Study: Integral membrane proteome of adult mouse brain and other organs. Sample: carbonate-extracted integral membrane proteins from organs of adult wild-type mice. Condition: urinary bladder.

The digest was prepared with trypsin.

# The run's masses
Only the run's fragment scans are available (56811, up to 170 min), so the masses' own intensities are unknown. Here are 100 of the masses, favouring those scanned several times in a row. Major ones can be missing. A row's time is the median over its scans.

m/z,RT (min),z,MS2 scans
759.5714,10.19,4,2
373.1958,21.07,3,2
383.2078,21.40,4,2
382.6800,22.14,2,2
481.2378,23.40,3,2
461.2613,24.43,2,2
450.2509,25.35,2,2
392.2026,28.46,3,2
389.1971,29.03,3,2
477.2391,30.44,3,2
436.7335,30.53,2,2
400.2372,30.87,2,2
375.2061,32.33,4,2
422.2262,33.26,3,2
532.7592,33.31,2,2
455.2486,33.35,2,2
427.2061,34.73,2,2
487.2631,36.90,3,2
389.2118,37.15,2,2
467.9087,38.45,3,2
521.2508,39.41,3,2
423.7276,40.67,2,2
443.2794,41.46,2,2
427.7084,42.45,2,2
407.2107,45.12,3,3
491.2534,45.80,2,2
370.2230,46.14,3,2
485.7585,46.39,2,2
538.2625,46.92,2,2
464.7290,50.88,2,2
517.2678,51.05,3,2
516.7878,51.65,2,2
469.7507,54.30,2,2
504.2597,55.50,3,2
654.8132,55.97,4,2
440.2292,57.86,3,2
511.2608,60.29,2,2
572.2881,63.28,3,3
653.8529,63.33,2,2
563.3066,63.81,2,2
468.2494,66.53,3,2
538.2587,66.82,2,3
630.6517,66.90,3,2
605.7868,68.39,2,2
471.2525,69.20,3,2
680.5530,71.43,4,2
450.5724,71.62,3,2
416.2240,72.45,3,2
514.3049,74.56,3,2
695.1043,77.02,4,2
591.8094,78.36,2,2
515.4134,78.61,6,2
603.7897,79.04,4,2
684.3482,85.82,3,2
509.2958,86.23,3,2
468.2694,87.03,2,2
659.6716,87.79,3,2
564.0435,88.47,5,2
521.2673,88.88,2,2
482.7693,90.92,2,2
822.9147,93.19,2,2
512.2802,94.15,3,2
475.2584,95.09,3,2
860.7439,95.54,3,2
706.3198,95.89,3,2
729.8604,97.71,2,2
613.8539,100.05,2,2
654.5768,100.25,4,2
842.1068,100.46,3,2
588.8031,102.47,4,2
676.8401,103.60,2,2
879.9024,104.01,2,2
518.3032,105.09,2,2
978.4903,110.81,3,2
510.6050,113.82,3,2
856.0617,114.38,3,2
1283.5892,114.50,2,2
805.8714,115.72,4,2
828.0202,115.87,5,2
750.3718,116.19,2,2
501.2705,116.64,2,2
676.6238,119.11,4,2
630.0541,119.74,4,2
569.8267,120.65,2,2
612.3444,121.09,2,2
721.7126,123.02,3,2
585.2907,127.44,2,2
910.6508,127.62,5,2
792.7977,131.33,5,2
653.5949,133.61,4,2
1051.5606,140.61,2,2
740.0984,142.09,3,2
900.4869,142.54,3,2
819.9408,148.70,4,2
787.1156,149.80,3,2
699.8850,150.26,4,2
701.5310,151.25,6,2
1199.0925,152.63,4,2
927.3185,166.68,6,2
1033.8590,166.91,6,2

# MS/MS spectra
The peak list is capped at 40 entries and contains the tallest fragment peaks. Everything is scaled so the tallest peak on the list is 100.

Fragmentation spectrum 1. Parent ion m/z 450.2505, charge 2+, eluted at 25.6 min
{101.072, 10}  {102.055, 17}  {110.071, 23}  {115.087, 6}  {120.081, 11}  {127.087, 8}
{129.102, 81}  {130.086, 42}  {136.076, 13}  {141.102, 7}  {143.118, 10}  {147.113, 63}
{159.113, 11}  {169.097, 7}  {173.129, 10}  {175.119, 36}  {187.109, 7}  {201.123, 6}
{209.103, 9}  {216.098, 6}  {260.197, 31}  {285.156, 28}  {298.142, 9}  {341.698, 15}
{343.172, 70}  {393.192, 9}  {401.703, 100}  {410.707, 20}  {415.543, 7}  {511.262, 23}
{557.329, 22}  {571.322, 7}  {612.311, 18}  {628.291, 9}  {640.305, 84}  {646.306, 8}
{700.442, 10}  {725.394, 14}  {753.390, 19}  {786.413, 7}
Peak labels:
102.055  E immonium
129.102  y1-H2O
130.086  y1-NH3
141.102  PA-CO internal
147.113  y1
169.097  PA internal
260.197  y2
298.142  PAE internal
343.172  b3
511.262  b5
557.329  y5
612.311  a6
640.305  b6
725.394  a7
753.390  b7
Peptide candidates:
1. RADPAELK - 99%
From: Electrogenic aspartate/glutamate antiporter SLC25A13, mitochondrial (Slc25a13, Q9QXX4)

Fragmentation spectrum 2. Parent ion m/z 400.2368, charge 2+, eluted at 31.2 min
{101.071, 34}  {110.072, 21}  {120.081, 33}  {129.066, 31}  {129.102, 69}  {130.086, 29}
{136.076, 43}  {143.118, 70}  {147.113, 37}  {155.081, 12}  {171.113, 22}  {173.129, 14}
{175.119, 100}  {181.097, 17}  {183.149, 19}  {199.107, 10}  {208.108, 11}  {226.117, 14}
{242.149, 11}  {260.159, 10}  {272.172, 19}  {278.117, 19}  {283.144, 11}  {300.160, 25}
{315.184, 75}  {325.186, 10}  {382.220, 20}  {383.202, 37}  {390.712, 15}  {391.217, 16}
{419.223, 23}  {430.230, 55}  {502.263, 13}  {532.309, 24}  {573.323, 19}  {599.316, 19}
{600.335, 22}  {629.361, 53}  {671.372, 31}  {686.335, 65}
Peak labels:
129.102  y1-H2O
130.086  y1-NH3
143.118  a2
147.113  y1
171.113  b2
315.184  y6^2
325.186  PLN internal
419.223  y4
532.309  y5
629.361  y6
Peptide candidates:
1. AVPLNASK - 98%
From: Vesicle-associated membrane protein-associated protein A (Vapa, Q9WV55)

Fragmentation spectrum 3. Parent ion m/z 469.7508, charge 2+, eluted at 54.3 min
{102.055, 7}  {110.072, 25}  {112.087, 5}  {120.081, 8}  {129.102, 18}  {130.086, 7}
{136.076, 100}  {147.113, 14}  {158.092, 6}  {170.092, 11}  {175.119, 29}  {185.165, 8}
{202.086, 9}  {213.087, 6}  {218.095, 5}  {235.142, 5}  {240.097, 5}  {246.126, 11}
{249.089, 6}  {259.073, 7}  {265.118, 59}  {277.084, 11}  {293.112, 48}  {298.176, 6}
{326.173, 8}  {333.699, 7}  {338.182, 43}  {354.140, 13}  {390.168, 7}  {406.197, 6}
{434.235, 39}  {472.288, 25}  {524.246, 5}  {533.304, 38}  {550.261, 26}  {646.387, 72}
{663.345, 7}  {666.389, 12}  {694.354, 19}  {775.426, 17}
Peak labels:
102.055  E immonium
112.087  R-NH3 immonium
136.076  Y immonium
158.092  y1-NH3
175.119  y1
265.118  a2
293.112  b2
406.197  b3
434.235  y4
533.304  y5
646.387  y6
775.426  y7
Peptide candidates:
1. YELVTSAR - 99%
From: Cytochrome P450 20A1 (Cyp20a1, Q8BKE6)

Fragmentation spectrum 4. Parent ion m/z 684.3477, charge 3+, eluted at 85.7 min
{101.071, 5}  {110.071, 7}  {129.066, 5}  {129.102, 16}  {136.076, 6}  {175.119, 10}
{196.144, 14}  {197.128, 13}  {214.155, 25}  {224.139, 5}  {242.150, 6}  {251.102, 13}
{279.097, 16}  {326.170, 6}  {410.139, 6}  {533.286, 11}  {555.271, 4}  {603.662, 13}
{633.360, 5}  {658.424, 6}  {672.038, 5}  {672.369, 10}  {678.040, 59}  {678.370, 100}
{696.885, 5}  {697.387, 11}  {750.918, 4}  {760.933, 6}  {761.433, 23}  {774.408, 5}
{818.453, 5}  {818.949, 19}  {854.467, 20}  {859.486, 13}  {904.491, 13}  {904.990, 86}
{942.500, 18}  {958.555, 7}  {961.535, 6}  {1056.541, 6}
Peak labels:
110.071  H immonium
175.119  y1
555.271  b9^2
774.408  y7
942.500  y9
1056.541  y10
Peptide candidates:
1. SDKWIDIHNPATNEVVGR - 60%
2. none of these - 40%
From: Methylmalonate-semialdehyde/malonate-semialdehyde dehydrogenase [acylating], mitochondrial (Aldh6a1, Q9EQ20), if the peptide is right

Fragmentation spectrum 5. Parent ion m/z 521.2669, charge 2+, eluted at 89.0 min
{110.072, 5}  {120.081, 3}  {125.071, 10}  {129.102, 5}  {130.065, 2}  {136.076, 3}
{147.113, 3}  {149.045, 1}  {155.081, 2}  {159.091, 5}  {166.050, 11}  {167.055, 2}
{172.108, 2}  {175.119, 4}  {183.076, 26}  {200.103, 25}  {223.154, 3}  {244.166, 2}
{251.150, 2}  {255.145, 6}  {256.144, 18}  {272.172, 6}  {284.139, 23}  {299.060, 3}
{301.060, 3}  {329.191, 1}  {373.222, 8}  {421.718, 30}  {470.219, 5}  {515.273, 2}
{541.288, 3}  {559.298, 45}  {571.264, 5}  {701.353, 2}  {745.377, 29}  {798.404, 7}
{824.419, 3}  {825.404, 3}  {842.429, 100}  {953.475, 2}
Peak labels:
159.091  W immonium
172.108  a2
175.119  y1
183.076  b2-NH3
200.103  b2
255.145  y2-NH3
256.144  PW-CO internal
272.172  y2
284.139  PW internal
373.222  y3
421.718  y6^2
470.219  PWW internal
541.288  y4-H2O
559.298  y4
571.264  PWWT internal
745.377  y5
824.419  y6-H2O
825.404  y6-NH3
842.429  y6
Peptide candidates:
1. AQPWWTPR - 99%
From: Aspartyl/asparaginyl beta-hydroxylase (Asph, Q8BSY0)

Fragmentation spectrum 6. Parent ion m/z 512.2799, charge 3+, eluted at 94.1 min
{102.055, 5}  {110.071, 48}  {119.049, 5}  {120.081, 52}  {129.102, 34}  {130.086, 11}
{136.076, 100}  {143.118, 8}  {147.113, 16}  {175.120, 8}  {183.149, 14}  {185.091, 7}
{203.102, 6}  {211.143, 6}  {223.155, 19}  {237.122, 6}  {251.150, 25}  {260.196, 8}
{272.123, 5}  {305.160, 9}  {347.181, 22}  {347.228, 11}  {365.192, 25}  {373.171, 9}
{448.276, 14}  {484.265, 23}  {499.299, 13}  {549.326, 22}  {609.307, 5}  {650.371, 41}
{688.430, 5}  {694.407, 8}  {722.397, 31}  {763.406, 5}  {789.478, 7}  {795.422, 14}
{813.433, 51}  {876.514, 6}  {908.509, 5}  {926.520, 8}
Peak labels:
110.071  H immonium
120.081  F immonium
129.102  y1-H2O
130.086  y1-NH3
136.076  Y immonium
147.113  y1
183.149  PL-CO internal
185.091  TT-H2O internal
203.102  TT internal
211.143  PL internal
223.155  a2
251.150  b2
260.196  y2
305.160  b5^2
347.181  b3-H2O
347.228  y3
365.192  b3
448.276  y4
549.326  y5
609.307  b5
650.371  y6
694.407  a6
722.397  b6
795.422  y7-H2O
813.433  y7
908.509  y8-H2O
926.520  y8
Peptide candidates:
1. HINFPLYTTTSIK - 99%
From: NADH-ubiquinone oxidoreductase chain 5 (Mtnd5, P03921)

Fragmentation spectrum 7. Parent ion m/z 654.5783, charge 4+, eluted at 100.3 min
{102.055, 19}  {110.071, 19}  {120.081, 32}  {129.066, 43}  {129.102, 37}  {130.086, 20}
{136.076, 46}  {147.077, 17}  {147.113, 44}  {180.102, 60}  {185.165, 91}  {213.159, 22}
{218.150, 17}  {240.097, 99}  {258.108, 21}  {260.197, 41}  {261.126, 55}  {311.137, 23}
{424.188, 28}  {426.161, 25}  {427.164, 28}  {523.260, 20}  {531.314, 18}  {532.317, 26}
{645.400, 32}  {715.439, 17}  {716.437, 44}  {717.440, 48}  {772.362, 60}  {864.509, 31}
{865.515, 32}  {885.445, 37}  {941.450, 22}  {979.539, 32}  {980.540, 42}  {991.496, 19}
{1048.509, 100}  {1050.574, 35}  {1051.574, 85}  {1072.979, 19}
Peak labels:
102.055  E immonium
110.071  H immonium
120.081  F immonium
129.102  y1-H2O
130.086  y1-NH3
136.076  Y immonium
147.113  y1
185.165  a2
213.159  b2
260.197  y2
Peptide candidates:
1. LVSGIQHPGSAGVYETTQHFMDIK - 60%
2. none of these - 40%
From: Protein ERGIC-53 (Lman1, Q9D0F3), if the peptide is right
Further peaks fit a co-eluting peptide: IM(ox)YLSEAYFR (2+, m/z 654.82): b2 261.126, b3 424.188, y6 772.362, y7 885.445, y8 1048.509

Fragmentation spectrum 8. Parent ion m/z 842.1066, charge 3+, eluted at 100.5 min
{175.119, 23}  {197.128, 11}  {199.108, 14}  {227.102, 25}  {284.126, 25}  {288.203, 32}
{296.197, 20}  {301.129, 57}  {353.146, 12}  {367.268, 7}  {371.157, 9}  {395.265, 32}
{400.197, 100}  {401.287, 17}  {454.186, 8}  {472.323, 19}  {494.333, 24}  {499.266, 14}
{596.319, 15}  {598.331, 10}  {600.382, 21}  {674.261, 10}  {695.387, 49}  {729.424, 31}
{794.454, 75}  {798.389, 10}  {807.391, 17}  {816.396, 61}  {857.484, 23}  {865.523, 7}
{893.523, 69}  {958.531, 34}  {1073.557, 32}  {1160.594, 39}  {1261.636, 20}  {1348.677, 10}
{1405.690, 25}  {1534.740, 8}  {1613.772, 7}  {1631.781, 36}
Peak labels:
175.119  y1
197.128  VP internal
199.108  PE-CO internal
227.102  PE internal
284.126  PEG internal
288.203  y2
296.197  VPV internal
301.129  b2
371.157  PEGS internal
395.265  VPVV internal
400.197  b3
401.287  y3
472.323  y4
494.333  PVVVV internal
596.319  b5
600.382  y5
695.387  b6
729.424  y6
794.454  b7
807.391  y15-H2O^2
816.396  y15^2
857.484  y7
865.523  a8
893.523  b8
958.531  y8
1073.557  y9
1160.594  y10
1261.636  y11
1348.677  y12
1405.690  y13
1534.740  y14
1613.772  y15-H2O
1631.781  y15
Peptide candidates:
1. YHVPVVVVPEGSTSDTQEQAILR - 99%
From: Dolichyl-diphosphooligosaccharide--protein glycosyltransferase subunit 2 (Rpn2, Q9DBG6)

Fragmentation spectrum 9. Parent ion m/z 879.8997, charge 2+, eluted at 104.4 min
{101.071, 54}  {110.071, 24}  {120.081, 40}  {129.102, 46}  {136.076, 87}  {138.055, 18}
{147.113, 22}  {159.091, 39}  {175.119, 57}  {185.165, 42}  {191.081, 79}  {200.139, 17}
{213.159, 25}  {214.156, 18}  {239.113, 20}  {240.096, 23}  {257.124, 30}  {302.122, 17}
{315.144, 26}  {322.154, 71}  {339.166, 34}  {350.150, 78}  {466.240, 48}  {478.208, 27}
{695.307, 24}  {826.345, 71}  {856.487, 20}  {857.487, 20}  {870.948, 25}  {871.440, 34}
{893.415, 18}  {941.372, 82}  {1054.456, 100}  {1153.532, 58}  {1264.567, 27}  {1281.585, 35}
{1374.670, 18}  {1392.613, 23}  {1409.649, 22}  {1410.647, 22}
Peak labels:
101.071  Q immonium
136.076  Y immonium
159.091  W immonium
175.119  y1
185.165  VI-CO internal
213.159  VI internal
257.124  QQ internal
315.144  WQ internal
322.154  a2
350.150  b2
466.240  y3
478.208  b3
695.307  y5
826.345  y6
941.372  y7
1054.456  y8
1153.532  y9
1264.567  y10-NH3
1281.585  y10
1392.613  y11-NH3
1409.649  y11
1410.647  y11 isotope
Peptide candidates:
1. YWQQVIDMNDYQR - 99%
From: UDP-glucose 6-dehydrogenase (Ugdh, O70475)

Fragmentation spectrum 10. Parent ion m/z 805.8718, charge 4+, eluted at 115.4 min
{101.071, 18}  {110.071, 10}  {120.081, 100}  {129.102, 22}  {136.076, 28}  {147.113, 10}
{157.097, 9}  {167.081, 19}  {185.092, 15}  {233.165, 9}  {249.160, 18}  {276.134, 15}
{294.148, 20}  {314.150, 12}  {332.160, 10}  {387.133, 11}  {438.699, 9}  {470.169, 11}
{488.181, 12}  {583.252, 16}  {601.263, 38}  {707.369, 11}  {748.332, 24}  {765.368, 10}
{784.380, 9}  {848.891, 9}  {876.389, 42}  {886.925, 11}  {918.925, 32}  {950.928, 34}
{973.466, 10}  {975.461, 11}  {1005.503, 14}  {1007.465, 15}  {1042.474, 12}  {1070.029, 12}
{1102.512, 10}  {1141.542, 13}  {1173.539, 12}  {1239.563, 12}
Peak labels:
101.071  Q immonium
110.071  H immonium
120.081  F immonium
129.102  y1-H2O
136.076  Y immonium
147.113  y1
157.097  PS-CO internal
167.081  PS-H2O internal
185.092  PS internal
276.134  FQ internal
294.148  y2
314.150  PSF-H2O internal
332.160  PSF internal
387.133  b3
470.169  b4-H2O
488.181  b4
583.252  b5-H2O
601.263  b5
707.369  y6-CH4SO
748.332  b6
784.380  y14^2
848.891  y15^2
876.389  b7
918.925  y17-CH4SO^2
950.928  y17^2
973.466  y8
975.461  y18-CH4SO^2
1007.465  y18^2
1042.474  b9-H2O
1102.512  y9
1239.563  y10
Peptide candidates:
1. C(cam)PETLFQPSFIGM(ox)ESAGIHETTYNSIM(ox)K - 99%
From: Actin, gamma-enteric smooth muscle (Actg2, P63268) (or a close relative)

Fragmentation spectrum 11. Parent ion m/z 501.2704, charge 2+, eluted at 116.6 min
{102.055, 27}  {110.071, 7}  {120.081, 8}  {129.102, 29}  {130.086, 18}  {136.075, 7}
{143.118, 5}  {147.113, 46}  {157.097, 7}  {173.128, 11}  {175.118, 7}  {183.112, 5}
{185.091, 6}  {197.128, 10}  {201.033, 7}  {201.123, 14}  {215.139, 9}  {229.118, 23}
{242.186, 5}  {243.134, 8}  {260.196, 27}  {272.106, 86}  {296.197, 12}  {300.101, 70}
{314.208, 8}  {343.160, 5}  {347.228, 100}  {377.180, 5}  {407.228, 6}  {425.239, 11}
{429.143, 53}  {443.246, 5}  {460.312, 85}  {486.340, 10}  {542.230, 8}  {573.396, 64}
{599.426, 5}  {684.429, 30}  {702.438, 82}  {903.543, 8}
Peak labels:
102.055  E immonium
129.102  y1-H2O
130.086  y1-NH3
147.113  y1
157.097  GV internal
173.128  IS-CO internal
183.112  IS-H2O internal
201.033  b2
201.123  IS internal
215.139  EI-CO internal
229.118  VE internal
242.186  y2-H2O
243.134  EI internal
260.196  y2
272.106  a3
296.197  IIS-H2O internal
300.101  b3
314.208  IIS internal
347.228  y3
429.143  b4
460.312  y4
542.230  b5
573.396  y5
684.429  y6-H2O
702.438  y6
Peptide candidates:
1. C(pyrocam)GVEIISLK - 75%
2. none of these - 25%
From: Long-chain-fatty-acid--CoA ligase 1 (Acsl1, P41216), if the peptide is right

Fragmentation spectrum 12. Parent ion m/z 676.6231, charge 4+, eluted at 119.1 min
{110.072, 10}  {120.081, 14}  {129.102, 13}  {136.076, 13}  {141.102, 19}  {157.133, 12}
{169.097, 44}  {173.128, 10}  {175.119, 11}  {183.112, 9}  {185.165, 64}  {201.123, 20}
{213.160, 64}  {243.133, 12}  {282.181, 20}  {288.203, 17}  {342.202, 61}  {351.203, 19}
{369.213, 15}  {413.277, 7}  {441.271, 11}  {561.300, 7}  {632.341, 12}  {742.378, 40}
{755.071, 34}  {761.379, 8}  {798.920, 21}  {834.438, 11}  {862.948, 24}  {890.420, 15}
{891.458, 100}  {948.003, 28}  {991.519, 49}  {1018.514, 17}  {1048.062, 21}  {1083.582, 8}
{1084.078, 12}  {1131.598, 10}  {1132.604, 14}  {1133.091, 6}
Peak labels:
110.072  H immonium
141.102  PA-CO internal
169.097  PA internal
173.128  LS-CO internal
175.119  y1
183.112  LS-H2O internal
185.165  a2
201.123  LS internal
213.160  b2
243.133  LE internal
282.181  PAL internal
288.203  y2
342.202  b3
369.213  PALS internal
413.277  a4
441.271  b4
561.300  y5
632.341  y6
742.378  y14^2
755.071  y23^3
761.379  y7
798.920  y15^2
834.438  y16^2
862.948  y17^2
890.420  y8
891.458  y18^2
948.003  y19^2
991.519  y20^2
1018.514  y9
1048.062  y21^2
1083.582  y22^2
1084.078  y22^2 isotope
1131.598  y10
Peptide candidates:
1. VLEVPALSLGGAIGSAHLKEEASGELR - 99%
From: Synemin (Synm, Q70IV5)

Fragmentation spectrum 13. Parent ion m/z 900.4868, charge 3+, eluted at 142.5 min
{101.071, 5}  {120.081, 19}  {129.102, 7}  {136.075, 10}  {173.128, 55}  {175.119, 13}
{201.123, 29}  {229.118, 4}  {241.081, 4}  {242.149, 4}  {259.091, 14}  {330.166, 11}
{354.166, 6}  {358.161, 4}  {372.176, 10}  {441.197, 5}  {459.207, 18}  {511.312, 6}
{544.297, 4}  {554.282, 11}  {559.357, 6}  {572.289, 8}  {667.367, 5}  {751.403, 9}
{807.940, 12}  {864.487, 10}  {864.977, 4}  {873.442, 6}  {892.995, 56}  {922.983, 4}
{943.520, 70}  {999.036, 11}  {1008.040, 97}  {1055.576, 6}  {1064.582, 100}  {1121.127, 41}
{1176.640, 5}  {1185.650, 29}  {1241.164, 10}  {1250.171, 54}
Peak labels:
101.071  Q immonium
173.128  a2
175.119  y1
201.123  b2
229.118  VE internal
241.081  EE-H2O internal
242.149  IQ internal
259.091  EE internal
330.166  b3
354.166  EEL-H2O internal
358.161  VEE internal
372.176  EEL internal
441.197  b4-H2O
459.207  b4
544.297  a5
554.282  b5-H2O
559.357  y5
572.289  b5
667.367  b6-H2O
751.403  y13^2
807.940  y14^2
864.487  y15^2
892.995  y16^2
943.520  y17^2
999.036  y18-H2O^2
1008.040  y18^2
1055.576  y19-H2O^2
1064.582  y19^2
1121.127  y20^2
1176.640  y21-H2O^2
1185.650  y21^2
1241.164  y22-H2O^2
1250.171  y22^2
Peptide candidates:
1. TVEELLETGLIQVATREEELSAIR - 99%
From: Kinectin (Ktn1, Q61595)

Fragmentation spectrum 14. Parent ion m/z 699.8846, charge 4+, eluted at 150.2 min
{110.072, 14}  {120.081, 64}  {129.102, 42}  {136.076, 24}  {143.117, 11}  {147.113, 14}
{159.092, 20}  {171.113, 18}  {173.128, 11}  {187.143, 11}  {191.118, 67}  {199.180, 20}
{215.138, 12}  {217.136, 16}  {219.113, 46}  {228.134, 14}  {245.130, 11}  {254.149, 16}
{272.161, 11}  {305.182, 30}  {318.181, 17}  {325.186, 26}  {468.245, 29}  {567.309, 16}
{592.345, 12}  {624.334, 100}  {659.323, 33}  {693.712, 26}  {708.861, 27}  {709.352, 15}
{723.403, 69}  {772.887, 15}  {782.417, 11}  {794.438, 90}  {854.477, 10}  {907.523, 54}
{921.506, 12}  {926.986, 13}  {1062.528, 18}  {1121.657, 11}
Peak labels:
120.081  F immonium
129.102  y1-H2O
136.076  Y immonium
143.117  VA-CO internal
147.113  y1
159.092  W immonium
171.113  VA internal
187.143  LT-CO internal
191.118  a2
215.138  LT internal
219.113  b2
228.134  VAG internal
254.149  VTA-H2O internal
272.161  VTA internal
305.182  y3
318.181  b3
468.245  y4
567.309  y5
624.334  y6
659.323  b12-H2O^2
708.861  b13-H2O^2
709.352  b13-NH3^2
723.403  y7
772.887  b15-H2O^2
794.438  y8
907.523  y9
1062.528  b9
1121.657  y11
Peptide candidates:
1. AFVTDWDKVTATVAGLTLLAVGVYSAK - 90%
From: ATPase family AAA domain-containing protein 3A (Atad3a, Q925I1)

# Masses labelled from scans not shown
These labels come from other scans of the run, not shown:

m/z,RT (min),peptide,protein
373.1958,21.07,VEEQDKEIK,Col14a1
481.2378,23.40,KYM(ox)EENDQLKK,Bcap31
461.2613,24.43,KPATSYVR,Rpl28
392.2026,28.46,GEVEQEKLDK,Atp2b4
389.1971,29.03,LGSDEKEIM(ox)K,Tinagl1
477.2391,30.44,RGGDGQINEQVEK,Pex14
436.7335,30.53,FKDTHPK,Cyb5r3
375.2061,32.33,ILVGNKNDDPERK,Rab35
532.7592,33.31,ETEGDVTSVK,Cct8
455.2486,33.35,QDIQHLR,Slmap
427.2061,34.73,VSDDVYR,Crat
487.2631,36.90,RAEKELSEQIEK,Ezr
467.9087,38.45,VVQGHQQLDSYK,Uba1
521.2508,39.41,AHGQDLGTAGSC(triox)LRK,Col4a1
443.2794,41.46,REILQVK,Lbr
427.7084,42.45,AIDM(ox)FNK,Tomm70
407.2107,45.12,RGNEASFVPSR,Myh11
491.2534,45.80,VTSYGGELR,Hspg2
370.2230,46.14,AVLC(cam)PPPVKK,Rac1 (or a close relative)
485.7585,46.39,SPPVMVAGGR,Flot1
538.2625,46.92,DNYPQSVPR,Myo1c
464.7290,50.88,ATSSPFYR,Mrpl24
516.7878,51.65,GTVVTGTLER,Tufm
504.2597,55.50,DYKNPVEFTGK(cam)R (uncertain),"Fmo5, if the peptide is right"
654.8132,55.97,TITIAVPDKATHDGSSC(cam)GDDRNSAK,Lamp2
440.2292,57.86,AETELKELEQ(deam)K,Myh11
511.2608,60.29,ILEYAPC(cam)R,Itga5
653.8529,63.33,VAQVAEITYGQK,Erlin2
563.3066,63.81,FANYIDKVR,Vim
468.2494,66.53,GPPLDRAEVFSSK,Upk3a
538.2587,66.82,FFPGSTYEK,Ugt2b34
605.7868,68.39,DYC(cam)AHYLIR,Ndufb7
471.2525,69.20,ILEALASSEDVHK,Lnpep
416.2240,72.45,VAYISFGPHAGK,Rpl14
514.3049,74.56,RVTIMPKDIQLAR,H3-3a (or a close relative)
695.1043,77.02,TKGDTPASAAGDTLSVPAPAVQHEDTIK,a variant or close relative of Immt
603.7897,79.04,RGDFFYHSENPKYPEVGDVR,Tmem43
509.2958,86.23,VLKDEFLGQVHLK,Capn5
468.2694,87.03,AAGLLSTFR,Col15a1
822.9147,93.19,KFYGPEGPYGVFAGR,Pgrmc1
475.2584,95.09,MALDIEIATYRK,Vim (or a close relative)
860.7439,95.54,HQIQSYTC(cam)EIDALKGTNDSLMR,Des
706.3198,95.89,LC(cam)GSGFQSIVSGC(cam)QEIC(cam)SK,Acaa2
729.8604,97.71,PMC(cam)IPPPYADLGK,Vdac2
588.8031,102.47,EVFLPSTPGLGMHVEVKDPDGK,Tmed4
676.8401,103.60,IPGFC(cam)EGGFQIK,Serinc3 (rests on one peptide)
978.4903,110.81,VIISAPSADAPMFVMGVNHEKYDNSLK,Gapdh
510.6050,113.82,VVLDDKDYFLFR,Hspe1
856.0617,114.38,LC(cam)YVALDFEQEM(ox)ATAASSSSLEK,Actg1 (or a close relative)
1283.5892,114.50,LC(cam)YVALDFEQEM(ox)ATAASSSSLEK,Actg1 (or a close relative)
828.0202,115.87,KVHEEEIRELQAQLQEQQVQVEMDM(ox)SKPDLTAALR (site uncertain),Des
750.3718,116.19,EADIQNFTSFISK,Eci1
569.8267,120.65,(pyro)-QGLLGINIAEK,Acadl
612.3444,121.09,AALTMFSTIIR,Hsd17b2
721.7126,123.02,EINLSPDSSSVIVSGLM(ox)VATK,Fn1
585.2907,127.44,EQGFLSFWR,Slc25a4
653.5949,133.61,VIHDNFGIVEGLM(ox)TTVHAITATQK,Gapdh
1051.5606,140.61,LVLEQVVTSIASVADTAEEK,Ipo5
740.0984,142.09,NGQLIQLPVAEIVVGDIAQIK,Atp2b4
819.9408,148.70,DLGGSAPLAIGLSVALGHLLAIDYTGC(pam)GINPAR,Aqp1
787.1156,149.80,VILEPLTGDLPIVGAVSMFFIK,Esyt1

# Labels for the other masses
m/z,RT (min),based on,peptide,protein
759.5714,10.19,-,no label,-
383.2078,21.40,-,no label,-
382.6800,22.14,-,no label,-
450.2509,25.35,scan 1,RADPAELK,Slc25a13
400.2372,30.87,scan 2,AVPLNASK,Vapa
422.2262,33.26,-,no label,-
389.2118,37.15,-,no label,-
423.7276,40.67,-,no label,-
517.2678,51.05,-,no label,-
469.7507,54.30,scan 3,YELVTSAR,Cyp20a1
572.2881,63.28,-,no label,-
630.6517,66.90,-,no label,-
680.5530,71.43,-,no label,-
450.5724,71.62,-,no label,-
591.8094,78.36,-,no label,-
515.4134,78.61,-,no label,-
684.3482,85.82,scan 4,SDKWIDIHNPATNEVVGR (uncertain),"Aldh6a1, if the peptide is right"
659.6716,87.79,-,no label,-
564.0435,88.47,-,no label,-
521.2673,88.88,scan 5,AQPWWTPR,Asph
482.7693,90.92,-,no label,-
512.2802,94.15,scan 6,HINFPLYTTTSIK,Mtnd5
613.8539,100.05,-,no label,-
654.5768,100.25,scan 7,LVSGIQHPGSAGVYETTQHFMDIK (uncertain),"Lman1, if the peptide is right"
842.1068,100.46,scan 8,YHVPVVVVPEGSTSDTQEQAILR,Rpn2
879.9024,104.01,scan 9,YWQQVIDMNDYQR,Ugdh
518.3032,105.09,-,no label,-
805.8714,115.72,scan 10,C(cam)PETLFQPSFIGM(ox)ESAGIHETTYNSIM(ox)K,Actg2 (or a close relative)
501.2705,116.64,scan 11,C(pyrocam)GVEIISLK (uncertain),"Acsl1, if the peptide is right"
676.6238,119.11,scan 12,VLEVPALSLGGAIGSAHLKEEASGELR,Synm
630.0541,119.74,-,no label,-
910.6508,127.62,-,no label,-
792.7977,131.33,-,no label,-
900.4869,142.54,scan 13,TVEELLETGLIQVATREEELSAIR,Ktn1
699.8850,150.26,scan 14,AFVTDWDKVTATVAGLTLLAVGVYSAK,Atad3a
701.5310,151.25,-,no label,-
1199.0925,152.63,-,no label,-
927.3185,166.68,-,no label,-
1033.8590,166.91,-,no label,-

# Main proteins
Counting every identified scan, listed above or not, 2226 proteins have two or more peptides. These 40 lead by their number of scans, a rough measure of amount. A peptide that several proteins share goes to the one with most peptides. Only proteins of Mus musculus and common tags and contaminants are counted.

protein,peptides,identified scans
"Myosin-11 (Myh11, O08638)",232,650
"Actin, gamma-enteric smooth muscle (Actg2, P63268)",74,440
"Filamin-A (Flna, Q8BTM8)",190,405
"Collagen alpha-3(VI) chain (Col6a3, E9PWQ3)",188,396
"Desmin (Des, P31001)",77,396
"Flavin-containing monooxygenase 5 (Fmo5, P97872)",66,235
"Myoferlin (Myof, Q69ZN7)",140,202
"ADP/ATP translocase 1 (Slc25a4, P48962)",60,180
"Synemin (Synm, Q70IV5)",102,175
"Fibronectin (Fn1, P11276)",115,174
"Collagen alpha-1(VI) chain (Col6a1, Q04857)",61,167
"Sarcoplasmic/endoplasmic reticulum calcium ATPase 2 (Atp2a2, O55143)",71,164
"Talin-1 (Tln1, P26039)",120,160
"Glyceraldehyde-3-phosphate dehydrogenase (Gapdh, P16858)",40,159
"Filamin-C (Flnc, Q8VHX6)",109,152
"Spectrin alpha chain, non-erythrocytic 1 (Sptan1, P16546)",121,149
"Plectin (Plec, Q9QXS1)",136,141
"ATP synthase F(1) complex subunit alpha, mitochondrial (Atp5f1a, Q03265)",51,138
"Spectrin beta chain, non-erythrocytic 1 (Sptbn1, Q62261)",110,137
"Basement membrane-specific heparan sulfate proteoglycan core protein (Hspg2, E9PZ16)",108,137
"Keratin, type II cytoskeletal 8 (Krt8, P11679)",56,129
"Non-selective voltage-gated ion channel VDAC1 (Vdac1, Q60932)",35,128
"ATP synthase F(1) complex catalytic subunit beta, mitochondrial (Atp5f1b, P56480)",42,124
"Alpha-actinin-1 (Actn1, Q7TPR4)",75,122
"Collagen alpha-1(I) chain (Col1a1, P11087)",48,122
"MICOS complex subunit Mic60 (Immt, Q8CAQ8)",70,119
"Collagen alpha-2(I) chain (Col1a2, Q01149)",50,115
"Myosin-9 (Myh9, Q8VDD5)",77,111
"Collagen alpha-2(VI) chain (Col6a2, Q02788)",47,106
"Sarcolemmal membrane-associated protein (Slmap, Q3URD3)",47,105
"UDP-glucuronosyltransferase 1A6 (Ugt1a6, Q64435)",47,104
"Clathrin heavy chain 1 (Cltc, Q68FD5)",76,101
"Keratin, type I cytoskeletal 19 (Krt19, P19001)",45,99
"Laminin subunit beta-2 (Lamb2, Q61292)",69,97
"Keratin, type II cytoskeletal 7 (Krt7, Q9DCV7)",43,96
"Glutathione S-transferase Mu 1 (Gstm1, P10649)",34,95
"Protein-glutamine gamma-glutamyltransferase 2 (Tgm2, P21981)",46,93
"AHNAK nucleoprotein (Ahnak, E9Q616)",89,92
"2-oxoglutarate dehydrogenase complex component E1 (Ogdh, Q60597)",63,91
"Keratin, type I cytoskeletal 18 (Krt18, P05784)",39,91